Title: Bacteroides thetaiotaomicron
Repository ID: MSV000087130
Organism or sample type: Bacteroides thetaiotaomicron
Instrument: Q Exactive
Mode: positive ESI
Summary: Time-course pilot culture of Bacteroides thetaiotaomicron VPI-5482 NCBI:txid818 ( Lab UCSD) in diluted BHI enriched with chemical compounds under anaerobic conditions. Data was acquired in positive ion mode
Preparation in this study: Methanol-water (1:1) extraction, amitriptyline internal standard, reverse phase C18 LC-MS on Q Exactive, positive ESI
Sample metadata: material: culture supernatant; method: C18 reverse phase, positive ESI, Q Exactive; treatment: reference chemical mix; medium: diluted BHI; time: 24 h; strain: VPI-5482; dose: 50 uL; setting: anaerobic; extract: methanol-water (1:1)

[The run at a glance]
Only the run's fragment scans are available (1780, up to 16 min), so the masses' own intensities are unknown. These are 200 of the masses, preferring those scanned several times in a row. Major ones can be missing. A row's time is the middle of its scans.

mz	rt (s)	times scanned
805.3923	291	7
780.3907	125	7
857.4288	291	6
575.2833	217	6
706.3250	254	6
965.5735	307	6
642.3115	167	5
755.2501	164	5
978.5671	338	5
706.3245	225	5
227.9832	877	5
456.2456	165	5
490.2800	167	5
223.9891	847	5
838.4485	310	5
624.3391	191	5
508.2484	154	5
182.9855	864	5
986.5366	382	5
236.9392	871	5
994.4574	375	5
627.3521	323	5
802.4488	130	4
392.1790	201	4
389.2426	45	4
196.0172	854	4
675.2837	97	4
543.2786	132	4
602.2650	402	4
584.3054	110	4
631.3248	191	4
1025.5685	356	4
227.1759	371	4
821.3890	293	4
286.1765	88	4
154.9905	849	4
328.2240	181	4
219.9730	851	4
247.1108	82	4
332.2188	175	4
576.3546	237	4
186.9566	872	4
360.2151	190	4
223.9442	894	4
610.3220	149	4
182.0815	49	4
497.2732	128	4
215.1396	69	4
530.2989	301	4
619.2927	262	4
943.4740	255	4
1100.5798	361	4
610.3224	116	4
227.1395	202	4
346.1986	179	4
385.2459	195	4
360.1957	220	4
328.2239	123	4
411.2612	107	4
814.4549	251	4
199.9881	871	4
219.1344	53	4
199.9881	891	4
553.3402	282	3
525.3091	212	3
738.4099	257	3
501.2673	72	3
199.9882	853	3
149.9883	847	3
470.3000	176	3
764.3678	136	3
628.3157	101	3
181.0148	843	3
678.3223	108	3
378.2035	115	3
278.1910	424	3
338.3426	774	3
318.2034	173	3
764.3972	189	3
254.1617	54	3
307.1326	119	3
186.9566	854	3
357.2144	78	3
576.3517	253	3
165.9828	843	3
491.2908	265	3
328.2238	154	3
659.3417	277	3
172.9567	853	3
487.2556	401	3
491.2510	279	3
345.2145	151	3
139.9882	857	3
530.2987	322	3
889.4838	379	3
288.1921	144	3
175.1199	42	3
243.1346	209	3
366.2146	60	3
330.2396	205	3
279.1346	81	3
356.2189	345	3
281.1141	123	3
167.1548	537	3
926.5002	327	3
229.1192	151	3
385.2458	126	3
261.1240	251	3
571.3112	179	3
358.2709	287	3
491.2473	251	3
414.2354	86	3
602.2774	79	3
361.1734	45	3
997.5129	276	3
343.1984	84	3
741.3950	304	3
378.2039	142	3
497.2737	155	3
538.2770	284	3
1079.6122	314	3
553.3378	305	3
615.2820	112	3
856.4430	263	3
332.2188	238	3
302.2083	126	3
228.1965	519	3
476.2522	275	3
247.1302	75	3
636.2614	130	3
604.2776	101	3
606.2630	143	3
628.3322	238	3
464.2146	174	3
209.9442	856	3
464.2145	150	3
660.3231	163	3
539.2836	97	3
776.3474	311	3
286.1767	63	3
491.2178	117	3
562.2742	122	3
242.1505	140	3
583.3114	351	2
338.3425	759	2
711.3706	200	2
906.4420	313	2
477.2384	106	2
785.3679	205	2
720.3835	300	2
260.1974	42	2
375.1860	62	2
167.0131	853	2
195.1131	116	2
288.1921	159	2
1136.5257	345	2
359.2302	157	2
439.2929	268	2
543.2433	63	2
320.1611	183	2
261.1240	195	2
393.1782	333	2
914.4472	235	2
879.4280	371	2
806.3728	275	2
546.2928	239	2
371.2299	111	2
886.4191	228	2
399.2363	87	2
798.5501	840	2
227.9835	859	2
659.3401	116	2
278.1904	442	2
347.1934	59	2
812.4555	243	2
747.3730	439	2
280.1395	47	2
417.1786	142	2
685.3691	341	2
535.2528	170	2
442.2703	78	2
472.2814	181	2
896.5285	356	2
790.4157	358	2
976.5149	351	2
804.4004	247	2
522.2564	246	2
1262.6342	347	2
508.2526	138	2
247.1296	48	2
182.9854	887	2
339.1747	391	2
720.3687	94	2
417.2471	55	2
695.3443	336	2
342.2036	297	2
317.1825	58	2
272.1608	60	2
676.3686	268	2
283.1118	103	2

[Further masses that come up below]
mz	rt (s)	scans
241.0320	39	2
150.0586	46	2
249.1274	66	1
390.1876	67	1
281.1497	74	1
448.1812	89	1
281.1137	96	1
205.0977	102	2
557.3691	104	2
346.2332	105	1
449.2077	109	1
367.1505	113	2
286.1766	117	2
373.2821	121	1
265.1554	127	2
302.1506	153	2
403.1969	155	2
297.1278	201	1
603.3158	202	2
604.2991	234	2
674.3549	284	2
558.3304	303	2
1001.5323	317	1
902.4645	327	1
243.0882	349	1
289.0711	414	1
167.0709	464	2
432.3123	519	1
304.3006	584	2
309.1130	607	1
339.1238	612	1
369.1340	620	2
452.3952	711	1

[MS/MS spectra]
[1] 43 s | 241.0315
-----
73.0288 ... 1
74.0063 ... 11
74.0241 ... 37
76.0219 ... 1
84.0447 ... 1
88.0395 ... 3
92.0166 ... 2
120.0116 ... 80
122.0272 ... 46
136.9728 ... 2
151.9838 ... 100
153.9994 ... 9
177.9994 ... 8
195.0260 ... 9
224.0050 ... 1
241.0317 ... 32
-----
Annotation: Level 2: Cystine | C6H12N2O4S2 | [M+H]+ | NC(CSSCC(N)C(=O)O)C(=O)O. Belongs to Organic acids and derivatives / Carboxylic acids and derivatives.
Peaks: 73.0288 C3H5O2+; 74.0063 C2H4NS+; 74.0241 C2H4NO2+; 76.0219 C2H6NS+; 88.0395 C3H6NO2+; 92.0166 C2H6NOS+; 120.0116 C3H6NO2S+; 122.0272 C3H8NO2S+; 136.9728 C3H5O2S2+; 151.9838 C3H6NO2S2+ (loss of C3H7NO2); 153.9994 C3H8NO2S2+ (loss of C3H5NO2); 177.9994 C5H8NO2S2+ (loss of CH5NO2); 195.0260 C5H11N2O2S2+ (loss of CH2O2); 224.0050 C6H10NO4S2+ (loss of NH3); 241.0317 precursor

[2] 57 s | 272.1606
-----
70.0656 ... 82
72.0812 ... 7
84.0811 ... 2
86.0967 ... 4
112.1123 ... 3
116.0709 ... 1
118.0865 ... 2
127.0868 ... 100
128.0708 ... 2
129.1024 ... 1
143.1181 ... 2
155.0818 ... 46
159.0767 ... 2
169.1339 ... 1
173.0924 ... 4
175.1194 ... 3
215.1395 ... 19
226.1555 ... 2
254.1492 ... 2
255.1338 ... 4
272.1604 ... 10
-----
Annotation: Tentatively Gly-Pro-Val, CC(C)C(NC(=O)C1CCCN1C(=O)CN)C(=O)O or a related isomer (C12H21N3O4, [M+H]+). Estimated probability 0.68. Class: Polypeptides.
Peaks: 70.0656 C4H8N+; 72.0812 C4H10N+; 86.0967 C5H12N+; 127.0868 C6H11N2O+; 155.0818 C7H11N2O2+; 215.1395 C10H19N2O3+ (loss of C2H3NO); 272.1604 precursor

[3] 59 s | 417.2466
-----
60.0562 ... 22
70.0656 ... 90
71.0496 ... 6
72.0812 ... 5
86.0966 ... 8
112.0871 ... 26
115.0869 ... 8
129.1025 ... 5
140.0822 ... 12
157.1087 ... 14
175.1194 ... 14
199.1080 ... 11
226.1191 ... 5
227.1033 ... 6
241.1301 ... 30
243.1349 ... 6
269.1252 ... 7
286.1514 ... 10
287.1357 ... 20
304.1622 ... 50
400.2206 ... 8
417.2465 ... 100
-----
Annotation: Tentatively Arg-Glu-Ile, CCC(C)C(NC(=O)C(CCC(=O)O)NC(=O)C(N)CCCN=C(N)N)C(=O)O or a related isomer (C17H32N6O6, [M+H]+). Estimated probability 0.52. Class: Polypeptides.
Peaks: 70.0656 C4H8N+; 71.0496 C4H7O+; 72.0812 C4H10N+; 86.0966 C5H12N+; 112.0871 C5H10N3+; 115.0869 C5H11N2O+; 129.1025 C6H13N2O+; 140.0822 C6H10N3O+; 157.1087 C6H13N4O+; 175.1194 C6H15N4O2+; 199.1080 C9H15N2O3+; 226.1191 C10H16N3O3+; 227.1033 C10H15N2O4+; 241.1301 C10H17N4O3+; 269.1252 C11H17N4O4+; 286.1514 C11H20N5O4+; 287.1357 C11H19N4O5+; 304.1622 C11H22N5O5+; 400.2206 C17H30N5O6+ (loss of NH3); 417.2465 precursor
Candidates for C17H32N6O6 [M+H]+, with the chance of each: Arg-Glu-Ile, CCC(C)C(NC(=O)C(CCC(=O)O)NC(=O)C(N)CCCN=C(N)N)C(=O)O: 0.18; Arg-Glu-Leu, CC(C)CC(NC(=O)C(CCC(=O)O)NC(=O)C(N)CCCN=C(N)N)C(=O)O: 0.11; other: 0.71

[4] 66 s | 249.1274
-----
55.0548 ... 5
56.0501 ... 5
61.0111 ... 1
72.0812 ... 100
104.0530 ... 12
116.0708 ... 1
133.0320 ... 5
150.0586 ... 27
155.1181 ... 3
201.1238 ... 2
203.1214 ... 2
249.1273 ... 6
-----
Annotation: Level 2: C10H20N2O3S | [M+H]+ | CSCCC(NC(=O)C(N)C(C)C)C(=O)O. Class: Carboxylic acids and derivatives.
Peaks: 55.0548 C4H7+; 56.0501 C3H6N+; 72.0812 C4H10N+ valine immonium; 104.0530 C4H10NS+; 133.0320 C5H9O2S+; 150.0586 C5H12NO2S+ (loss of C5H9NO); 155.1181 C8H15N2O+ (loss of C2H6O2S); 201.1238 C9H17N2O3+ (loss of CH4S); 203.1214 C9H19N2OS+ (loss of CH2O2); 249.1273 precursor

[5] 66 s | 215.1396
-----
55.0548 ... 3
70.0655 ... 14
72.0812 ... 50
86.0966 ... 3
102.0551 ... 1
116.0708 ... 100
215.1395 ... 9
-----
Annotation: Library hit: Valylproline; C10H18N2O3; [M+H]+; CC(C)C(N)C(=O)N1CCCC1C(=O)O. Class: Carboxylic acids and derivatives.
Peaks: 55.0548 C4H7+; 70.0655 C4H8N+ pyrrolinium (proline/pyrrolidine immonium); 72.0812 C4H10N+ valine immonium; 86.0966 C5H12N+; 116.0708 C5H10NO2+ (loss of C5H9NO); 215.1395 precursor

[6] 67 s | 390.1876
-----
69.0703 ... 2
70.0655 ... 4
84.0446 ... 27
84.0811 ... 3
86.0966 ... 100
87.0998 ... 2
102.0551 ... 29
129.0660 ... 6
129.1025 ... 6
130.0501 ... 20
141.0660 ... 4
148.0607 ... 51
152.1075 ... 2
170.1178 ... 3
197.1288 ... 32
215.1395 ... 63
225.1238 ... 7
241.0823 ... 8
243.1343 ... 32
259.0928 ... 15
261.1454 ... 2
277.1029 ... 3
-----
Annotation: Tentatively Glu-Leu-Glu, CC(C)CC(NC(=O)C(N)CCC(=O)O)C(=O)NC(CCC(=O)O)C(=O)O or a related isomer (C16H27N3O8, [M+H]+). Estimated probability 0.63. Class: Polypeptides.
Peaks: 84.0446 C4H6NO+; 86.0966 C5H12N+; 102.0551 C4H8NO2+; 129.0660 C5H9N2O2+; 129.1025 C6H13N2O+; 130.0501 C5H8NO3+; 141.0660 C6H9N2O2+; 148.0607 C5H10NO4+; 197.1288 C10H17N2O2+; 215.1395 C10H19N2O3+; 225.1238 C11H17N2O3+; 241.0823 C10H13N2O5+; 243.1343 C11H19N2O4+; 259.0928 C10H15N2O6+

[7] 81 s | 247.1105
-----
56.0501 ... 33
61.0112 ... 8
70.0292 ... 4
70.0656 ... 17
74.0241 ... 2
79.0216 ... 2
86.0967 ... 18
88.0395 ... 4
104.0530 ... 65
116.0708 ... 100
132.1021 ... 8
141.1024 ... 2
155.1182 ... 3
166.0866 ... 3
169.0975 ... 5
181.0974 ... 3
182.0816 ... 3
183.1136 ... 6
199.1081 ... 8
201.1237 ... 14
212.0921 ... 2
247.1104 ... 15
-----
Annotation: Likely Methionylproline, CSCCC(N)C(=O)N1CCCC1C(=O)O or a close isomer (C10H18N2O3S, [M+H]+). Estimated probability 0.75. Class: Carboxylic acids and derivatives.
Peaks: 56.0501 C3H6N+; 61.0112 C2H5S+; 70.0656 C4H8N+; 86.0967 C5H12N+; 104.0530 C4H10NS+; 116.0708 C5H10NO2+; 132.1021 C6H14NO2+; 169.0975 C8H13N2O2+ (loss of C2H6OS); 183.1136 C9H15N2O2+ (loss of CH4OS); 199.1081 C9H15N2O3+ (loss of CH4S); 201.1237 C9H17N2O3+ (loss of CH2S); 247.1104 precursor

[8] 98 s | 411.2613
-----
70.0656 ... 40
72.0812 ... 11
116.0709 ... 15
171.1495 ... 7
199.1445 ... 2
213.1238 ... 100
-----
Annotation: Likely CC(C)C(N)C(=O)NC(C(=O)N1CCCC1C(=O)N1CCCC1C(=O)O)C(C)C or a close isomer (C20H34N4O5, [M+H]+). Estimated probability 0.76. Class: Polypeptides.
Peaks: 70.0656 C4H8N+; 72.0812 C4H10N+; 116.0709 C5H10NO2+; 171.1495 C9H19N2O+; 213.1238 C10H17N2O3+

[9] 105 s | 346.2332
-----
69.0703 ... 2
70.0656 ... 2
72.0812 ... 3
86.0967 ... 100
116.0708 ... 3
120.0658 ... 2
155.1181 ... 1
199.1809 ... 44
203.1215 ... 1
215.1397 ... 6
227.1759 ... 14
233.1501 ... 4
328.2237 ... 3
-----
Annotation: Tentatively Leu-Leu-Thr, CC(C)CC(N)C(=O)NC(CC(C)C)C(=O)NC(C(=O)O)C(C)O or a related isomer (C16H31N3O5, [M+H]+). Estimated probability 0.50. Class: Polypeptides.
Peaks: 86.0967 C5H12N+; 199.1809 C11H23N2O+; 215.1397 C10H19N2O3+; 227.1759 C12H23N2O2+; 233.1501 C10H21N2O4+

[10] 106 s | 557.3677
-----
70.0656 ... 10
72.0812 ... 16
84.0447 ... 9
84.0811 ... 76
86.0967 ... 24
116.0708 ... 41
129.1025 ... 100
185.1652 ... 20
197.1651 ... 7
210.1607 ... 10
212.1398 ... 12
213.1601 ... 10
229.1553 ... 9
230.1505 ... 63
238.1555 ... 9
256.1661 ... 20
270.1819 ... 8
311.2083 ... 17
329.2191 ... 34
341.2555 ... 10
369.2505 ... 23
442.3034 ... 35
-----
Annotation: Tentatively CCC(C)C(NC(=O)C(NC(=O)C(CCCCN)NC(=O)C(N)C(C)O)C(C)C)C(=O)N1CCCC1C(=O)O or a related isomer (C26H48N6O7, [M+H]+). Estimated probability 0.51.
Peaks: 70.0656 C4H8N+; 72.0812 C4H10N+; 84.0447 C4H6NO+; 84.0811 C5H10N+; 86.0967 C5H12N+; 116.0708 C5H10NO2+; 129.1025 C6H13N2O+; 185.1652 C10H21N2O+; 197.1651 C11H21N2O+; 210.1607 C11H20N3O+; 212.1398 C10H18N3O2+; 213.1601 C11H21N2O2+; 229.1553 C11H21N2O3+; 230.1505 C10H20N3O3+; 238.1555 C12H20N3O2+; 256.1661 C12H22N3O3+; 270.1819 C13H24N3O3+; 329.2191 C15H29N4O4+; 341.2555 C17H33N4O3+; 369.2505 C18H33N4O4+; 442.3034 C21H40N5O5+
Candidates for C26H48N6O7 [M+H]+, with the chance of each: CCC(C)C(NC(=O)C(NC(=O)C(CCCCN)NC(=O)C(N)C(C)O)C(C)C)C(=O)N1CCCC1C(=O)O: 0.14; other: 0.86

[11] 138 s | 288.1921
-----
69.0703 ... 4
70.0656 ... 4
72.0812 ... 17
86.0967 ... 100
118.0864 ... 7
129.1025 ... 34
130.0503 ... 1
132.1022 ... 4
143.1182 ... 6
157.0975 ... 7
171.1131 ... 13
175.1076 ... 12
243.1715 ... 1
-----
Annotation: Tentatively Ile-Gly-Val, CCC(C)C(N)C(=O)NCC(=O)NC(C(=O)O)C(C)C or a related isomer (C13H25N3O4, [M+H]+). Estimated probability 0.57. Class: Polypeptides.
Peaks: 69.0703 C5H9+; 72.0812 C4H10N+; 86.0967 C5H12N+; 118.0864 C5H12NO2+; 129.1025 C6H13N2O+; 143.1182 C7H15N2O+; 157.0975 C7H13N2O2+; 171.1131 C8H15N2O2+; 175.1076 C7H15N2O3+

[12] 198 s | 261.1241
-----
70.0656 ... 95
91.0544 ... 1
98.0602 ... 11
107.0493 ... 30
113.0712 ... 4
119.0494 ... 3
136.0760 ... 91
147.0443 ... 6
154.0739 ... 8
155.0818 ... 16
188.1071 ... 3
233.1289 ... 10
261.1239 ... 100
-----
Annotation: cyclo(tyrosyl-prolyl), C14H16N2O3, [M+H]+, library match (level 2). SMILES C(c1ccc(O)cc1)C1N=C(O)C2CCCN2C1=O. (Organic acids and derivatives / Carboxylic acids and derivatives).
Peaks: 70.0656 C4H8N+ pyrrolinium (proline/pyrrolidine immonium); 98.0602 C5H8NO+; 107.0493 C7H7O+ hydroxybenzyl; 113.0712 C5H9N2O+; 119.0494 C8H7O+; 136.0760 C8H10NO+ tyrosine immonium; 147.0443 C9H7O2+; 155.0818 C7H11N2O2+; 188.1071 C12H14NO+ (loss of C2H3NO2); 233.1289 C13H17N2O2+ (loss of CO); 261.1239 precursor

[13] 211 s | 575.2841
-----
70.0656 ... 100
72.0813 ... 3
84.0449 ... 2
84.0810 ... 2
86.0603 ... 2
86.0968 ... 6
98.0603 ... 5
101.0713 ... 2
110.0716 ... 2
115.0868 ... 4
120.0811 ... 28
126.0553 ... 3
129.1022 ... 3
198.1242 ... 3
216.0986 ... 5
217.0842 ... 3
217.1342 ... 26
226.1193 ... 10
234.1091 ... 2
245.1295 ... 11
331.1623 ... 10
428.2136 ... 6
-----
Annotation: Likely NC(=O)CCC(NC(=O)C1CCCN1C(=O)C1CCCN1C(=O)C(N)Cc1ccccc1)C(=O)NC(CO)C(=O)O or a close isomer (C27H38N6O8, [M+H]+). Estimated probability 0.73. Class: Polypeptides.
Peaks: 70.0656 C4H8N+; 86.0968 C5H12N+; 98.0603 C5H8NO+; 120.0811 C8H10N+; 216.0986 C8H14N3O4+; 217.1342 C13H17N2O+; 226.1193 C10H16N3O3+; 245.1295 C14H17N2O2+; 331.1623 C13H23N4O6+; 428.2136 C18H30N5O7+

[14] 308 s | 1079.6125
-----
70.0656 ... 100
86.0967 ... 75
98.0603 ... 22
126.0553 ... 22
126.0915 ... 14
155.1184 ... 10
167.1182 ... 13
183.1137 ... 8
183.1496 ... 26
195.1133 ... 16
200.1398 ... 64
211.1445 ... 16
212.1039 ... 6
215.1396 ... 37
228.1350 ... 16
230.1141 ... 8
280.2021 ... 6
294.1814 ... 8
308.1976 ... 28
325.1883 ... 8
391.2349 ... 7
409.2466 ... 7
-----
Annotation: Tentatively CCC(C)C(NC(=O)C(N)CC(N)=O)C(=O)N1CCCC1C(=O)N1CCCC1C(=O)NC(CC(C)C)C(=O)NC(C(=O)NC(CCC(N)=O)C(=O)NC(C(=O)N1CCCC1C(=O)NC(C(=O)O)C(C)C)C(C)O)C(C)O or a related isomer (C49H82N12O15, [M+H]+). Estimated probability 0.52.
Peaks: 70.0656 C4H8N+; 86.0967 C5H12N+; 98.0603 C5H8NO+; 126.0553 C6H8NO2+; 126.0915 C7H12NO+; 155.1184 C8H15N2O+; 167.1182 C9H15N2O+; 183.1137 C9H15N2O2+; 183.1496 C10H19N2O+; 195.1133 C10H15N2O2+; 200.1398 C9H18N3O2+; 211.1445 C11H19N2O2+; 212.1039 C9H14N3O3+; 215.1396 C10H19N2O3+; 228.1350 C10H18N3O3+; 230.1141 C9H16N3O4+; 280.2021 C15H26N3O2+; 294.1814 C15H24N3O3+; 308.1976 C16H26N3O3+
Candidates for C49H82N12O15 [M+H]+, with the chance of each: CCC(C)C(NC(=O)C(N)CC(N)=O)C(=O)N1CCCC1C(=O)N1CCCC1C(=O)NC(CC(C)C)C(=O)NC(C(=O)NC(CCC(N)=O)C(=O)NC(C(=O)N1CCCC1C(=O)NC(C(=O)O)C(C)C)C(C)O)C(C)O: 0.25; other: 0.75

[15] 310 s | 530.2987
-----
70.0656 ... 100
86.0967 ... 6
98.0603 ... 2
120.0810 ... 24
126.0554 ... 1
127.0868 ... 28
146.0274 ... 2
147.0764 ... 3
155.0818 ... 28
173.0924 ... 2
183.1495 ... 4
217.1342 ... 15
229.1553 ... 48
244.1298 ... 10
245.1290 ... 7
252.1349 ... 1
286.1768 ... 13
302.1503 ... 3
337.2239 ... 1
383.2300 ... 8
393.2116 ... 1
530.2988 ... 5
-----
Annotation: Tentatively CCC(C)C(NC(=O)C1CCCN1C(=O)CNC(=O)C1CCCN1C(=O)C(N)Cc1ccccc1)C(=O)O or a related isomer (C27H39N5O6, [M+H]+). Estimated probability 0.53. Class: Polypeptides.
Peaks: 70.0656 C4H8N+; 86.0967 C5H12N+; 120.0810 C8H10N+; 127.0868 C6H11N2O+; 155.0818 C7H11N2O2+; 183.1495 C10H19N2O+; 217.1342 C13H17N2O+; 229.1553 C11H21N2O3+; 244.1298 C10H18N3O4+; 245.1290 C14H17N2O2+; 286.1768 C13H24N3O4+; 383.2300 C18H31N4O5+; 530.2988 precursor
Candidates for C27H39N5O6 [M+H]+, with the chance of each: CCC(C)C(NC(=O)C1CCCN1C(=O)CNC(=O)C1CCCN1C(=O)C(N)Cc1ccccc1)C(=O)O: 0.40; CC(C)CC(NC(=O)C1CCCN1C(=O)CNC(=O)C1CCCN1C(=O)C(N)Cc1ccccc1)C(=O)O (in silico): 0.04; other: 0.56

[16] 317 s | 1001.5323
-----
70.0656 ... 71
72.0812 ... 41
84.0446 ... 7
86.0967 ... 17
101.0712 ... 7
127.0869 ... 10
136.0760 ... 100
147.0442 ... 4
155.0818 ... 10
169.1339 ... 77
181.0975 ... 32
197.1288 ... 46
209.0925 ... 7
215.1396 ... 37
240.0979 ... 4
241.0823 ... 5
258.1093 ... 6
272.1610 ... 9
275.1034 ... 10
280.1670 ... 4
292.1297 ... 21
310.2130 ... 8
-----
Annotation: Likely CC(C)CC(NC(=O)C(NC(=O)C1CCCN1C(=O)C(CCC(=O)O)NC(=O)C(CCC(N)=O)NC(=O)C(N)Cc1ccc(O)cc1)C(C)C)C(=O)NCC(=O)N1CCCC1C(=O)NC(C(=O)O)C(C)C or a close isomer (C47H72N10O14, [M+H]+). Estimated probability 0.74. Class: Carboxylic acids and derivatives.
Peaks: 70.0656 C4H8N+; 72.0812 C4H10N+; 84.0446 C4H6NO+; 86.0967 C5H12N+; 101.0712 C4H9N2O+; 127.0869 C6H11N2O+; 136.0760 C8H10NO+; 147.0442 C9H7O2+; 155.0818 C7H11N2O2+; 169.1339 C9H17N2O+; 181.0975 C9H13N2O2+; 197.1288 C10H17N2O2+; 209.0925 C10H13N2O3+; 215.1396 C10H19N2O3+; 240.0979 C10H14N3O4+; 241.0823 C10H13N2O5+; 272.1610 C12H22N3O4+; 280.1670 C14H22N3O3+; 292.1297 C14H18N3O4+; 310.2130 C16H28N3O3+

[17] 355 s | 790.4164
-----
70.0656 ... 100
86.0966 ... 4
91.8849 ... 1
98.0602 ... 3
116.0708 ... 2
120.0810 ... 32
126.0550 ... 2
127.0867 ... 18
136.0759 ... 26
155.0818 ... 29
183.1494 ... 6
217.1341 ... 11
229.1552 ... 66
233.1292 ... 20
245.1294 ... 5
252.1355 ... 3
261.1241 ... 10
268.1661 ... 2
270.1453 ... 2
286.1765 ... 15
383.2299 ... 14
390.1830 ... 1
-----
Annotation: Tentatively CCC(C)C(NC(=O)C1CCCN1C(=O)CNC(=O)C1CCCN1C(=O)C(Cc1ccccc1)NC(=O)C1CCCN1C(=O)C(N)Cc1ccc(O)cc1)C(=O)O or a related isomer (C41H55N7O9, [M+H]+). Estimated probability 0.70.
Peaks: 70.0656 C4H8N+; 120.0810 C8H10N+; 127.0867 C6H11N2O+; 136.0759 C8H10NO+; 155.0818 C7H11N2O2+; 183.1494 C10H19N2O+; 217.1341 C13H17N2O+; 229.1552 C11H21N2O3+; 233.1292 C13H17N2O2+; 245.1294 C14H17N2O2+; 261.1241 C14H17N2O3+; 286.1765 C13H24N3O4+

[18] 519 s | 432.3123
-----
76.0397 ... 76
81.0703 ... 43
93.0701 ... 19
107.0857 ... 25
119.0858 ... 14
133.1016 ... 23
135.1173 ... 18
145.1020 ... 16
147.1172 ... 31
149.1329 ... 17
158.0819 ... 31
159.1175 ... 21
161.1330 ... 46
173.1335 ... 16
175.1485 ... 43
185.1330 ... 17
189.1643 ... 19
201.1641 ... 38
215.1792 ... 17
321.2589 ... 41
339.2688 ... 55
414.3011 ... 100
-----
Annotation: Putatively Glycoursodeoxycholic acid (C26H43NO5, [M+H-H2O]+): CC(CCC(=O)NCC(=O)O)C1CCC2C3C(O)CC4CC(O)CCC4(C)C3CCC12C. Belongs to Lipids and lipid-like molecules / Steroids and steroid derivatives.
Peaks: 76.0397 C2H6NO2+; 81.0703 C6H9+; 93.0701 C7H9+; 107.0857 C8H11+; 119.0858 C9H11+; 133.1016 C10H13+; 135.1173 C10H15+; 145.1020 C11H13+; 147.1172 C11H15+; 149.1329 C11H17+; 158.0819 C7H12NO3+; 159.1175 C12H15+; 161.1330 C12H17+; 173.1335 C13H17+; 175.1485 C13H19+; 185.1330 C14H17+; 189.1643 C14H21+; 201.1641 C15H21+; 215.1792 C16H23+; 321.2589 C24H33+; 339.2688 C24H35O+ (loss of C2H7NO3); 414.3011 C26H40NO3+ (loss of H2O)

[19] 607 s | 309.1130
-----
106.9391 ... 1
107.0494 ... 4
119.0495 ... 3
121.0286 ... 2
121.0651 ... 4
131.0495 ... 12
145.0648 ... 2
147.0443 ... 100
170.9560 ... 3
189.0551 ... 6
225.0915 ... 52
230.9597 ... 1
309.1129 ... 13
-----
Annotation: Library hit: Bisdemethoxycurcumin; C19H16O4; [M+H]+; O=C(C=Cc1ccc(O)cc1)CC(=O)C=Cc1ccc(O)cc1. The spectrum does not separate it from 5-hydroxy-1,7-bis(4-hydroxyphenyl)hepta-1,4,6-trien-3-one (O=C(C=Cc1ccc(O)cc1)C=C(O)C=Cc1ccc(O)cc1). Compound class: Phenylpropanoids and polyketides / Diarylheptanoids.
Peaks: 107.0494 C7H7O+; 119.0495 C8H7O+; 121.0286 C7H5O2+; 121.0651 C8H9O+; 131.0495 C9H7O+; 145.0648 C10H9O+; 147.0443 C9H7O2+; 189.0551 C11H9O3+; 225.0915 C15H13O2+ (loss of C4H4O2); 309.1129 precursor

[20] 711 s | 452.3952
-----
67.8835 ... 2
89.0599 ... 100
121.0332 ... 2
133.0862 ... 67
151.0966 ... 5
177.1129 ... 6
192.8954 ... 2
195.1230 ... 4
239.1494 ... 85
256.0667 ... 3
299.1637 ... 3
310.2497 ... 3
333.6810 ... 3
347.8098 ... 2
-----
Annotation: Likely CCCCCCCCCCCCCCOCCOCCOCCOCCOCCO or a close isomer (C24H50O6, [M+NH4]+). Estimated probability 0.74. Class: Organooxygen compounds.
Peaks: 151.0966 C6H15O4+; 239.1494 C10H23O6+

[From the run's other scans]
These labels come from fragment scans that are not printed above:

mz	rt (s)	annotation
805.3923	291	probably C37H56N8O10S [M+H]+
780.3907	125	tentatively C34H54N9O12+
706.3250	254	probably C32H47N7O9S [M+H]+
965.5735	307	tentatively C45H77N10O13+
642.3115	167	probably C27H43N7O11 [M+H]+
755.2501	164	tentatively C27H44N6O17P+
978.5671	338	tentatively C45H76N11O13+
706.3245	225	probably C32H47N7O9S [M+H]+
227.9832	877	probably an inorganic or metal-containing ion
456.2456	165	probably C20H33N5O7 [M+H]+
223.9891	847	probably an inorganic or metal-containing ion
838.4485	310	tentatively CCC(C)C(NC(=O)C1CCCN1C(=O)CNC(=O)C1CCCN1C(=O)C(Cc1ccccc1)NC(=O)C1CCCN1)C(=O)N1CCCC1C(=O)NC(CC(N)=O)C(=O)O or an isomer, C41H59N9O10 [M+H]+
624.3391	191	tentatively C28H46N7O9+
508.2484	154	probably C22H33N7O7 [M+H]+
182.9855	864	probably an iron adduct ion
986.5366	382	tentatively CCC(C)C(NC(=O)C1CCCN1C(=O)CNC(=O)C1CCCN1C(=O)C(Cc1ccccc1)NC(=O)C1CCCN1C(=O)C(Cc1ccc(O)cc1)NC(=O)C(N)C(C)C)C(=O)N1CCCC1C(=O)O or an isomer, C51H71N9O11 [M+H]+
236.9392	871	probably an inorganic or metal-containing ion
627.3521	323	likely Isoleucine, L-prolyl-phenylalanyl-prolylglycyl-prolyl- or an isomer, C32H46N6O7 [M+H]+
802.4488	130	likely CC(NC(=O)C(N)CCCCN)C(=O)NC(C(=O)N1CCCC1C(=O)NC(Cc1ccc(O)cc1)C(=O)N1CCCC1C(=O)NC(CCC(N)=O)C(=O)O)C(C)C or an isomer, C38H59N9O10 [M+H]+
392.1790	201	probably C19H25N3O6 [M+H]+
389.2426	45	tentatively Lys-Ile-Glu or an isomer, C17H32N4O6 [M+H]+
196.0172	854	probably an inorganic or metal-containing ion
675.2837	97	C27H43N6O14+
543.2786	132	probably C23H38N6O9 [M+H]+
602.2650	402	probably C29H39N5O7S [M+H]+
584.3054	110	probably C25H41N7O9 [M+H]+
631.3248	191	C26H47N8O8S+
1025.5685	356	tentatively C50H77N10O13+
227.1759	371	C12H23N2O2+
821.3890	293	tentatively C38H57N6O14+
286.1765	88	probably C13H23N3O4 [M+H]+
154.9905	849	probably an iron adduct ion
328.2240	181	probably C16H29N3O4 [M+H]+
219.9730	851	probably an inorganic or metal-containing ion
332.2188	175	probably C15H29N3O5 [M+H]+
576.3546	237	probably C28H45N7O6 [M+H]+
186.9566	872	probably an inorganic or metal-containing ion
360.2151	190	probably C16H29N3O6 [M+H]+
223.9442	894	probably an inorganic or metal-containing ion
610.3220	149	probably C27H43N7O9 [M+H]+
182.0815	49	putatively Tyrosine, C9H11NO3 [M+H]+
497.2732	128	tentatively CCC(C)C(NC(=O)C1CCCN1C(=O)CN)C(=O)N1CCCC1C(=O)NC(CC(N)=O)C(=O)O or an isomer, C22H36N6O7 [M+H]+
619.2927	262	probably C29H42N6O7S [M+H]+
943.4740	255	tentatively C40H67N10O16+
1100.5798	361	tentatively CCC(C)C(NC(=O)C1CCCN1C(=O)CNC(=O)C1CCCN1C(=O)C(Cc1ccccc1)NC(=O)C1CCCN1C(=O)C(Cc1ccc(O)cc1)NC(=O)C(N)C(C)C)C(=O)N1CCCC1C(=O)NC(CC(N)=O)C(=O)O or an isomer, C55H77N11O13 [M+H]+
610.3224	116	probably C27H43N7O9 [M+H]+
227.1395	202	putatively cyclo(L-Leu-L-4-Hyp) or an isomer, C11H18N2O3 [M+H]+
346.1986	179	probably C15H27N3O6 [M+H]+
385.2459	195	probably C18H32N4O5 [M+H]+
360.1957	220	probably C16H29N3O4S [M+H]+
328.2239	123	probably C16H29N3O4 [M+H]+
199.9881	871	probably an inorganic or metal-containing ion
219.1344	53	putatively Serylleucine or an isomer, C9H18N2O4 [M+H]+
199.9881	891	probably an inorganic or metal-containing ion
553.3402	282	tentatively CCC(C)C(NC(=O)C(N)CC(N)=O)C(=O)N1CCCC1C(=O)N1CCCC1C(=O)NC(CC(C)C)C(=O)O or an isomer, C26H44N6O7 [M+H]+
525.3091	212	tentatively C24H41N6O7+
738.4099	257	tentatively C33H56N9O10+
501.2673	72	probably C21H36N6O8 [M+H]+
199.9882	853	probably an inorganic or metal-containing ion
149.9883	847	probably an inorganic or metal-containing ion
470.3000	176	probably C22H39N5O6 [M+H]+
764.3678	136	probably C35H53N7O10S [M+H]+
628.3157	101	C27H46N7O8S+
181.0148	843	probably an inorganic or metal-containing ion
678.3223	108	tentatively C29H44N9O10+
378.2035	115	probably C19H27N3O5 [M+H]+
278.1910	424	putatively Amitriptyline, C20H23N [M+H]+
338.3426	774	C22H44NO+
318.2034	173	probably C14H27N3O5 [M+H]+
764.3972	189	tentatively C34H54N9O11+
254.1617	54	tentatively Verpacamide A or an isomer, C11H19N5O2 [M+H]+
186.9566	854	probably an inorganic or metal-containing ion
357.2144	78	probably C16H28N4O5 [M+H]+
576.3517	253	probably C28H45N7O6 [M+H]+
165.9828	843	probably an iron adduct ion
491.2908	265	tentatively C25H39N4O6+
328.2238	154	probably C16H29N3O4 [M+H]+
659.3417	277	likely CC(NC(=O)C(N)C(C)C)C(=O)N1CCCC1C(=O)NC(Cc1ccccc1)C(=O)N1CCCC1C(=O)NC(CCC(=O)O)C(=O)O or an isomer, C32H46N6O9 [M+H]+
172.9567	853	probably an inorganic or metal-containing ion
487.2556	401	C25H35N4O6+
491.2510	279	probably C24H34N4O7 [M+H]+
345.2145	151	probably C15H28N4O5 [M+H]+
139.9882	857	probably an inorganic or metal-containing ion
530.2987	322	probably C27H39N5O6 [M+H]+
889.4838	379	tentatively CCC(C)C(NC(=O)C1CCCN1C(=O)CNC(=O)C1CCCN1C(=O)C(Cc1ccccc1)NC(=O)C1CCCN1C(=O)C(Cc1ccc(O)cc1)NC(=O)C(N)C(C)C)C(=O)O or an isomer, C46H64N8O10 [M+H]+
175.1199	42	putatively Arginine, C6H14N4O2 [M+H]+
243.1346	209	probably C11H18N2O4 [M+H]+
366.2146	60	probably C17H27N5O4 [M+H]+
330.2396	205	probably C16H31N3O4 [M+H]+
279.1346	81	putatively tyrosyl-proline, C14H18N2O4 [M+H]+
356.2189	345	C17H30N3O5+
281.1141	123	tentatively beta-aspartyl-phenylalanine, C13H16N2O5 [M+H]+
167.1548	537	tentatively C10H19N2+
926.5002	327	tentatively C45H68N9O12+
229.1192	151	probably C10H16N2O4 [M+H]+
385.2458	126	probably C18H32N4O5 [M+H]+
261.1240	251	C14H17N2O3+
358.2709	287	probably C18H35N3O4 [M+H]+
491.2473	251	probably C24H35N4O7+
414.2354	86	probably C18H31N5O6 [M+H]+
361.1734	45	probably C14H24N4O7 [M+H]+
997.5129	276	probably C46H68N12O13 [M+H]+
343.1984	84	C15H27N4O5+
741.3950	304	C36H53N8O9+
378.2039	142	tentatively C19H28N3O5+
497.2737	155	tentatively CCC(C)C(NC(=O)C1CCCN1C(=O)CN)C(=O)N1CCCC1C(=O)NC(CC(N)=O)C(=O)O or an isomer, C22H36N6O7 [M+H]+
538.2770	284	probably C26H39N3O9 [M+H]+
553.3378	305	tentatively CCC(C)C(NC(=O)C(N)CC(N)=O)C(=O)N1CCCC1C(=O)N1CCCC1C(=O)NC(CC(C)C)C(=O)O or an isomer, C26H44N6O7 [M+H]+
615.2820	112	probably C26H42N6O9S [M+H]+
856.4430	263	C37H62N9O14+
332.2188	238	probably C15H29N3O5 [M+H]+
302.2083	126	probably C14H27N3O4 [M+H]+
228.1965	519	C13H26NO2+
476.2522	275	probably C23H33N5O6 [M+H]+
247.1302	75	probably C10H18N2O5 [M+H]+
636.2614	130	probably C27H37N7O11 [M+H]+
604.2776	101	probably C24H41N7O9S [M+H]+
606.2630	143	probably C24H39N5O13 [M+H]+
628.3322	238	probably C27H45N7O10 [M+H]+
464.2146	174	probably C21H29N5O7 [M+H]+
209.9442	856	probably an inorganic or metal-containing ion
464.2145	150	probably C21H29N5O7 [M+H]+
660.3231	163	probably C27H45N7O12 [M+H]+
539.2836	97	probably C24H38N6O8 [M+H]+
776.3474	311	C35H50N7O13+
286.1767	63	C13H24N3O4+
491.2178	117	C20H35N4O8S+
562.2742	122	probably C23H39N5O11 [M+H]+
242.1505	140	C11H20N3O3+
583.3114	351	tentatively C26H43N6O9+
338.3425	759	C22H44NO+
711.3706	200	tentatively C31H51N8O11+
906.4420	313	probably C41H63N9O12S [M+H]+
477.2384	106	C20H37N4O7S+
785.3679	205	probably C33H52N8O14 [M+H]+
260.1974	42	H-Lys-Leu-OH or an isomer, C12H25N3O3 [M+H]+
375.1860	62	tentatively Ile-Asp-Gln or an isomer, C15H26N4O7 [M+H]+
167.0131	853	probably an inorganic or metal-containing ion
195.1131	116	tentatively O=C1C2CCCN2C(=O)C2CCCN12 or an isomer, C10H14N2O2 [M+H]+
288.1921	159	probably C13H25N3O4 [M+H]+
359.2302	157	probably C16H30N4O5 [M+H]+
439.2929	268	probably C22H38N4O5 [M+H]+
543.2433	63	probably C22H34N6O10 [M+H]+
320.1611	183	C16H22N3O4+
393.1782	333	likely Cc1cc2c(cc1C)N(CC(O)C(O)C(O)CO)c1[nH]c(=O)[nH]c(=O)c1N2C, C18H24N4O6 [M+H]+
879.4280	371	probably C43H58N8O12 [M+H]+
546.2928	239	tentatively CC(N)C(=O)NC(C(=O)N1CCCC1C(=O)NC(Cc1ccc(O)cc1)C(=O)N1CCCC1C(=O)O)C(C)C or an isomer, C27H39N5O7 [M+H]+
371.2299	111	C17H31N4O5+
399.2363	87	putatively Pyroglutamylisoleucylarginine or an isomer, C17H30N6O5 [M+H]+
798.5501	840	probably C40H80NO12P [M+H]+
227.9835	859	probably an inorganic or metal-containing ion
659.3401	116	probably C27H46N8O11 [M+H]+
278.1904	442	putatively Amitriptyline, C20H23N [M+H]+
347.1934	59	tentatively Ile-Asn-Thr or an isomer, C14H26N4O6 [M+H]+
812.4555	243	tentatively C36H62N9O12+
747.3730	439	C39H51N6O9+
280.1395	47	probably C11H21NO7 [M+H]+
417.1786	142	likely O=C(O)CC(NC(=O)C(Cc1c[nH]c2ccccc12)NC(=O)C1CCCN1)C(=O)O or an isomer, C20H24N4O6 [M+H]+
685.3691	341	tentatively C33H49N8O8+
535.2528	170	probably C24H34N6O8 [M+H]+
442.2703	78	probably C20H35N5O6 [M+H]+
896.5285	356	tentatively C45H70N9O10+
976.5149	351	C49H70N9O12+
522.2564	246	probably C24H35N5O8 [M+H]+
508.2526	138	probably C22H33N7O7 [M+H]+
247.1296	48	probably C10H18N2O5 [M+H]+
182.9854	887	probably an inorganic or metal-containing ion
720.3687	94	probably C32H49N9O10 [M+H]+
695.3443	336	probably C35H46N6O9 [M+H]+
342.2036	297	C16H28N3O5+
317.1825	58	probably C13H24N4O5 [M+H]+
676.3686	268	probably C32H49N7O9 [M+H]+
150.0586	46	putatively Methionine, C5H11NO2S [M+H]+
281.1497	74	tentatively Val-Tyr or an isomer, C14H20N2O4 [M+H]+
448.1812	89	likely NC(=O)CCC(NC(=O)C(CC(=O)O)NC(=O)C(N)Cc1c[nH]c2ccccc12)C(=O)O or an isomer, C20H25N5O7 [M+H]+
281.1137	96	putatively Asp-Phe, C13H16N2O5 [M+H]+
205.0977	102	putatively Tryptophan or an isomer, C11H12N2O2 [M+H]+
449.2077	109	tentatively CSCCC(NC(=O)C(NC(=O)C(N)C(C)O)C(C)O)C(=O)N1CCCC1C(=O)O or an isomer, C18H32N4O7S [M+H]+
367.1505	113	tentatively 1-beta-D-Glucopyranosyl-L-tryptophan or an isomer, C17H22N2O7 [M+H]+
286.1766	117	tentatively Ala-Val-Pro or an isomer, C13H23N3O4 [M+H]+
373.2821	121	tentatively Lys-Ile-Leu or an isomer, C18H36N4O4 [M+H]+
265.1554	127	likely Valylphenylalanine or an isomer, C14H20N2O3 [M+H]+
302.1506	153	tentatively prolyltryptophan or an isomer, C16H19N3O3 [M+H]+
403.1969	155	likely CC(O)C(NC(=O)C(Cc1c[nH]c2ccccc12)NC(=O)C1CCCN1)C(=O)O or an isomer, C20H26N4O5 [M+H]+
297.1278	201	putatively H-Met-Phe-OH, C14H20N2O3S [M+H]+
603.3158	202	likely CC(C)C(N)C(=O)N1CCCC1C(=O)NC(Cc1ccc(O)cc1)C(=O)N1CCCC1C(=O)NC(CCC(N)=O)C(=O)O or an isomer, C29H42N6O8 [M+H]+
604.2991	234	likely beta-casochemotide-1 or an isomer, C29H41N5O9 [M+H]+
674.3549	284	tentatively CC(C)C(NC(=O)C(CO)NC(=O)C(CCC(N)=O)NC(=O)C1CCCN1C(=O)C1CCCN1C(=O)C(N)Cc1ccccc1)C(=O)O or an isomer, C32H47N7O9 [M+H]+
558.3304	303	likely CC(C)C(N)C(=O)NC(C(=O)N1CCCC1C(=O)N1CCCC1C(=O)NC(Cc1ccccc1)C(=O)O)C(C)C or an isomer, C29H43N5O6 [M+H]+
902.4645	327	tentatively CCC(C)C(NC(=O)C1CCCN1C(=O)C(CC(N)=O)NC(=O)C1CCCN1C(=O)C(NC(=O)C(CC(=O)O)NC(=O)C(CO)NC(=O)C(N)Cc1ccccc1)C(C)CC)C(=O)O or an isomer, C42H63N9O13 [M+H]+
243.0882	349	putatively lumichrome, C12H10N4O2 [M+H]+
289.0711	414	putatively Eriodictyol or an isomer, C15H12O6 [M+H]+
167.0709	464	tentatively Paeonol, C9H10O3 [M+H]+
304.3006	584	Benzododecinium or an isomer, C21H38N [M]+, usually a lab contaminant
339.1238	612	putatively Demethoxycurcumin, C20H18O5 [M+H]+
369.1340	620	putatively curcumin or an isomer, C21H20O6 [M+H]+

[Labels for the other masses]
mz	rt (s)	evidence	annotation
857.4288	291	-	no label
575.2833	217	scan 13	likely NC(=O)CCC(NC(=O)C1CCCN1C(=O)C1CCCN1C(=O)C(N)Cc1ccccc1)C(=O)NC(CO)C(=O)O or an isomer, C27H38N6O8 [M+H]+
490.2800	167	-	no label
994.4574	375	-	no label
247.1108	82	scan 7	likely Methionylproline or an isomer, C10H18N2O3S [M+H]+
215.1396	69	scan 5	putatively Valylproline, C10H18N2O3 [M+H]+
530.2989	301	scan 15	tentatively CCC(C)C(NC(=O)C1CCCN1C(=O)CNC(=O)C1CCCN1C(=O)C(N)Cc1ccccc1)C(=O)O or an isomer, C27H39N5O6 [M+H]+
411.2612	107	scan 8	likely CC(C)C(N)C(=O)NC(C(=O)N1CCCC1C(=O)N1CCCC1C(=O)O)C(C)C or an isomer, C20H34N4O5 [M+H]+
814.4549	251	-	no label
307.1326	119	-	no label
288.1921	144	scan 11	tentatively Ile-Gly-Val or an isomer, C13H25N3O4 [M+H]+
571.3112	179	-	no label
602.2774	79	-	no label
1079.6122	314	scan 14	tentatively CCC(C)C(NC(=O)C(N)CC(N)=O)C(=O)N1CCCC1C(=O)N1CCCC1C(=O)NC(CC(C)C)C(=O)NC(C(=O)NC(CCC(N)=O)C(=O)NC(C(=O)N1CCCC1C(=O)NC(C(=O)O)C(C)C)C(C)O)C(C)O or an isomer, C49H82N12O15 [M+H]+
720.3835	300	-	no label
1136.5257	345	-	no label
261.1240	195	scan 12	putatively cyclo(tyrosyl-prolyl), C14H16N2O3 [M+H]+
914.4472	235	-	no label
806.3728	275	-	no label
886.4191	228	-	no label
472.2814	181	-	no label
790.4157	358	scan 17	tentatively CCC(C)C(NC(=O)C1CCCN1C(=O)CNC(=O)C1CCCN1C(=O)C(Cc1ccccc1)NC(=O)C1CCCN1C(=O)C(N)Cc1ccc(O)cc1)C(=O)O or an isomer, C41H55N7O9 [M+H]+
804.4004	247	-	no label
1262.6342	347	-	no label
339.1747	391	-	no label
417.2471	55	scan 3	tentatively Arg-Glu-Ile or an isomer, C17H32N6O6 [M+H]+
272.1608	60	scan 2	tentatively Gly-Pro-Val or an isomer, C12H21N3O4 [M+H]+
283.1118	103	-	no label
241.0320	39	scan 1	putatively Cystine, C6H12N2O4S2 [M+H]+
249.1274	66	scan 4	putatively CSCCC(NC(=O)C(N)C(C)C)C(=O)O, C10H20N2O3S [M+H]+
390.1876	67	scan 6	tentatively Glu-Leu-Glu or an isomer, C16H27N3O8 [M+H]+
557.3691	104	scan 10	tentatively CCC(C)C(NC(=O)C(NC(=O)C(CCCCN)NC(=O)C(N)C(C)O)C(C)C)C(=O)N1CCCC1C(=O)O or an isomer, C26H48N6O7 [M+H]+
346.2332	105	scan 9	tentatively Leu-Leu-Thr or an isomer, C16H31N3O5 [M+H]+
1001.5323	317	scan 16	likely CC(C)CC(NC(=O)C(NC(=O)C1CCCN1C(=O)C(CCC(=O)O)NC(=O)C(CCC(N)=O)NC(=O)C(N)Cc1ccc(O)cc1)C(C)C)C(=O)NCC(=O)N1CCCC1C(=O)NC(C(=O)O)C(C)C or an isomer, C47H72N10O14 [M+H]+
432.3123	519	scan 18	putatively Glycoursodeoxycholic acid, C26H43NO5 [M+H-H2O]+
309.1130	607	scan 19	putatively Bisdemethoxycurcumin or an isomer, C19H16O4 [M+H]+
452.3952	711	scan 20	likely CCCCCCCCCCCCCCOCCOCCOCCOCCOCCO or an isomer, C24H50O6 [M+NH4]+, usually a lab contaminant

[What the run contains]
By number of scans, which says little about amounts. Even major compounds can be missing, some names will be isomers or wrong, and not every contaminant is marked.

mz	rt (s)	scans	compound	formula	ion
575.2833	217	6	likely NC(=O)CCC(NC(=O)C1CCCN1C(=O)C1CCCN1C(=O)C(N)Cc1ccccc1)C(=O)NC(CO)C(=O)O or an isomer	C27H38N6O8	[M+H]+
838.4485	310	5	tentatively CCC(C)C(NC(=O)C1CCCN1C(=O)CNC(=O)C1CCCN1C(=O)C(Cc1ccccc1)NC(=O)C1CCCN1)C(=O)N1CCCC1C(=O)NC(CC(N)=O)C(=O)O or an isomer	C41H59N9O10	[M+H]+
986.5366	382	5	tentatively CCC(C)C(NC(=O)C1CCCN1C(=O)CNC(=O)C1CCCN1C(=O)C(Cc1ccccc1)NC(=O)C1CCCN1C(=O)C(Cc1ccc(O)cc1)NC(=O)C(N)C(C)C)C(=O)N1CCCC1C(=O)O or an isomer	C51H71N9O11	[M+H]+
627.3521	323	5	likely Isoleucine, L-prolyl-phenylalanyl-prolylglycyl-prolyl- or an isomer	C32H46N6O7	[M+H]+
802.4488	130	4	likely CC(NC(=O)C(N)CCCCN)C(=O)NC(C(=O)N1CCCC1C(=O)NC(Cc1ccc(O)cc1)C(=O)N1CCCC1C(=O)NC(CCC(N)=O)C(=O)O)C(C)C or an isomer	C38H59N9O10	[M+H]+
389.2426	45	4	tentatively Lys-Ile-Glu or an isomer	C17H32N4O6	[M+H]+
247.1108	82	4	likely Methionylproline or an isomer	C10H18N2O3S	[M+H]+
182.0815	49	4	putatively Tyrosine	C9H11NO3	[M+H]+
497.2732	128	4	tentatively CCC(C)C(NC(=O)C1CCCN1C(=O)CN)C(=O)N1CCCC1C(=O)NC(CC(N)=O)C(=O)O or an isomer	C22H36N6O7	[M+H]+
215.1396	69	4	putatively Valylproline	C10H18N2O3	[M+H]+
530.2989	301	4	tentatively CCC(C)C(NC(=O)C1CCCN1C(=O)CNC(=O)C1CCCN1C(=O)C(N)Cc1ccccc1)C(=O)O or an isomer	C27H39N5O6	[M+H]+
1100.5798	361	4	tentatively CCC(C)C(NC(=O)C1CCCN1C(=O)CNC(=O)C1CCCN1C(=O)C(Cc1ccccc1)NC(=O)C1CCCN1C(=O)C(Cc1ccc(O)cc1)NC(=O)C(N)C(C)C)C(=O)N1CCCC1C(=O)NC(CC(N)=O)C(=O)O or an isomer	C55H77N11O13	[M+H]+
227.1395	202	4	putatively cyclo(L-Leu-L-4-Hyp) or an isomer	C11H18N2O3	[M+H]+
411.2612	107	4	likely CC(C)C(N)C(=O)NC(C(=O)N1CCCC1C(=O)N1CCCC1C(=O)O)C(C)C or an isomer	C20H34N4O5	[M+H]+
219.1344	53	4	putatively Serylleucine or an isomer	C9H18N2O4	[M+H]+
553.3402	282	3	tentatively CCC(C)C(NC(=O)C(N)CC(N)=O)C(=O)N1CCCC1C(=O)N1CCCC1C(=O)NC(CC(C)C)C(=O)O or an isomer	C26H44N6O7	[M+H]+
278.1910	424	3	putatively Amitriptyline	C20H23N	[M+H]+
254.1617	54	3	tentatively Verpacamide A or an isomer	C11H19N5O2	[M+H]+
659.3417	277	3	likely CC(NC(=O)C(N)C(C)C)C(=O)N1CCCC1C(=O)NC(Cc1ccccc1)C(=O)N1CCCC1C(=O)NC(CCC(=O)O)C(=O)O or an isomer	C32H46N6O9	[M+H]+
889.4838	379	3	tentatively CCC(C)C(NC(=O)C1CCCN1C(=O)CNC(=O)C1CCCN1C(=O)C(Cc1ccccc1)NC(=O)C1CCCN1C(=O)C(Cc1ccc(O)cc1)NC(=O)C(N)C(C)C)C(=O)O or an isomer	C46H64N8O10	[M+H]+
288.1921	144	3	tentatively Ile-Gly-Val or an isomer	C13H25N3O4	[M+H]+
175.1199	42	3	putatively Arginine	C6H14N4O2	[M+H]+
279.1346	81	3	putatively tyrosyl-proline	C14H18N2O4	[M+H]+
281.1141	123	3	tentatively beta-aspartyl-phenylalanine	C13H16N2O5	[M+H]+
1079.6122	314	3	tentatively CCC(C)C(NC(=O)C(N)CC(N)=O)C(=O)N1CCCC1C(=O)N1CCCC1C(=O)NC(CC(C)C)C(=O)NC(C(=O)NC(CCC(N)=O)C(=O)NC(C(=O)N1CCCC1C(=O)NC(C(=O)O)C(C)C)C(C)O)C(C)O or an isomer	C49H82N12O15	[M+H]+
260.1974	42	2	H-Lys-Leu-OH or an isomer	C12H25N3O3	[M+H]+
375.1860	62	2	tentatively Ile-Asp-Gln or an isomer	C15H26N4O7	[M+H]+
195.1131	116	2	tentatively O=C1C2CCCN2C(=O)C2CCCN12 or an isomer	C10H14N2O2	[M+H]+
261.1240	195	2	putatively cyclo(tyrosyl-prolyl)	C14H16N2O3	[M+H]+
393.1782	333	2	likely Cc1cc2c(cc1C)N(CC(O)C(O)C(O)CO)c1[nH]c(=O)[nH]c(=O)c1N2C	C18H24N4O6	[M+H]+
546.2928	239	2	tentatively CC(N)C(=O)NC(C(=O)N1CCCC1C(=O)NC(Cc1ccc(O)cc1)C(=O)N1CCCC1C(=O)O)C(C)C or an isomer	C27H39N5O7	[M+H]+
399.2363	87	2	putatively Pyroglutamylisoleucylarginine or an isomer	C17H30N6O5	[M+H]+
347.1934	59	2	tentatively Ile-Asn-Thr or an isomer	C14H26N4O6	[M+H]+
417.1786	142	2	likely O=C(O)CC(NC(=O)C(Cc1c[nH]c2ccccc12)NC(=O)C1CCCN1)C(=O)O or an isomer	C20H24N4O6	[M+H]+
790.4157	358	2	tentatively CCC(C)C(NC(=O)C1CCCN1C(=O)CNC(=O)C1CCCN1C(=O)C(Cc1ccccc1)NC(=O)C1CCCN1C(=O)C(N)Cc1ccc(O)cc1)C(=O)O or an isomer	C41H55N7O9	[M+H]+
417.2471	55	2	tentatively Arg-Glu-Ile or an isomer	C17H32N6O6	[M+H]+
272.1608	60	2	tentatively Gly-Pro-Val or an isomer	C12H21N3O4	[M+H]+
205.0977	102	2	putatively Tryptophan or an isomer	C11H12N2O2	[M+H]+
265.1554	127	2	likely Valylphenylalanine or an isomer	C14H20N2O3	[M+H]+
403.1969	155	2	likely CC(O)C(NC(=O)C(Cc1c[nH]c2ccccc12)NC(=O)C1CCCN1)C(=O)O or an isomer	C20H26N4O5	[M+H]+
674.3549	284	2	tentatively CC(C)C(NC(=O)C(CO)NC(=O)C(CCC(N)=O)NC(=O)C1CCCN1C(=O)C1CCCN1C(=O)C(N)Cc1ccccc1)C(=O)O or an isomer	C32H47N7O9	[M+H]+
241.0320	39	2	putatively Cystine	C6H12N2O4S2	[M+H]+
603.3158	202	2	likely CC(C)C(N)C(=O)N1CCCC1C(=O)NC(Cc1ccc(O)cc1)C(=O)N1CCCC1C(=O)NC(CCC(N)=O)C(=O)O or an isomer	C29H42N6O8	[M+H]+
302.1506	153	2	tentatively prolyltryptophan or an isomer	C16H19N3O3	[M+H]+
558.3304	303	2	likely CC(C)C(N)C(=O)NC(C(=O)N1CCCC1C(=O)N1CCCC1C(=O)NC(Cc1ccccc1)C(=O)O)C(C)C or an isomer	C29H43N5O6	[M+H]+
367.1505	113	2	tentatively 1-beta-D-Glucopyranosyl-L-tryptophan or an isomer	C17H22N2O7	[M+H]+
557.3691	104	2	tentatively CCC(C)C(NC(=O)C(NC(=O)C(CCCCN)NC(=O)C(N)C(C)O)C(C)C)C(=O)N1CCCC1C(=O)O or an isomer	C26H48N6O7	[M+H]+
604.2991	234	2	likely beta-casochemotide-1 or an isomer	C29H41N5O9	[M+H]+
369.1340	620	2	putatively curcumin or an isomer	C21H20O6	[M+H]+
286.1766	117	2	tentatively Ala-Val-Pro or an isomer	C13H23N3O4	[M+H]+
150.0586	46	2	putatively Methionine	C5H11NO2S	[M+H]+
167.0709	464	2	tentatively Paeonol	C9H10O3	[M+H]+
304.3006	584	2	Benzododecinium or an isomer, usually a lab contaminant	C21H38N	[M]+
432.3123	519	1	putatively Glycoursodeoxycholic acid	C26H43NO5	[M+H-H2O]+
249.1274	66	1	putatively CSCCC(NC(=O)C(N)C(C)C)C(=O)O	C10H20N2O3S	[M+H]+
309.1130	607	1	putatively Bisdemethoxycurcumin or an isomer	C19H16O4	[M+H]+
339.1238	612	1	putatively Demethoxycurcumin	C20H18O5	[M+H]+
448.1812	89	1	likely NC(=O)CCC(NC(=O)C(CC(=O)O)NC(=O)C(N)Cc1c[nH]c2ccccc12)C(=O)O or an isomer	C20H25N5O7	[M+H]+
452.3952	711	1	likely CCCCCCCCCCCCCCOCCOCCOCCOCCOCCO or an isomer, usually a lab contaminant	C24H50O6	[M+NH4]+
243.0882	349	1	putatively lumichrome	C12H10N4O2	[M+H]+
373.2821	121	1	tentatively Lys-Ile-Leu or an isomer	C18H36N4O4	[M+H]+
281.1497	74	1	tentatively Val-Tyr or an isomer	C14H20N2O4	[M+H]+
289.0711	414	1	putatively Eriodictyol or an isomer	C15H12O6	[M+H]+
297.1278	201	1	putatively H-Met-Phe-OH	C14H20N2O3S	[M+H]+
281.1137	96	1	putatively Asp-Phe	C13H16N2O5	[M+H]+
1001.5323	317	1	likely CC(C)CC(NC(=O)C(NC(=O)C1CCCN1C(=O)C(CCC(=O)O)NC(=O)C(CCC(N)=O)NC(=O)C(N)Cc1ccc(O)cc1)C(C)C)C(=O)NCC(=O)N1CCCC1C(=O)NC(C(=O)O)C(C)C or an isomer	C47H72N10O14	[M+H]+
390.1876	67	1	tentatively Glu-Leu-Glu or an isomer	C16H27N3O8	[M+H]+
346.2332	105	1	tentatively Leu-Leu-Thr or an isomer	C16H31N3O5	[M+H]+
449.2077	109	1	tentatively CSCCC(NC(=O)C(NC(=O)C(N)C(C)O)C(C)O)C(=O)N1CCCC1C(=O)O or an isomer	C18H32N4O7S	[M+H]+
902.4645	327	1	tentatively CCC(C)C(NC(=O)C1CCCN1C(=O)C(CC(N)=O)NC(=O)C1CCCN1C(=O)C(NC(=O)C(CC(=O)O)NC(=O)C(CO)NC(=O)C(N)Cc1ccccc1)C(C)CC)C(=O)O or an isomer	C42H63N9O13	[M+H]+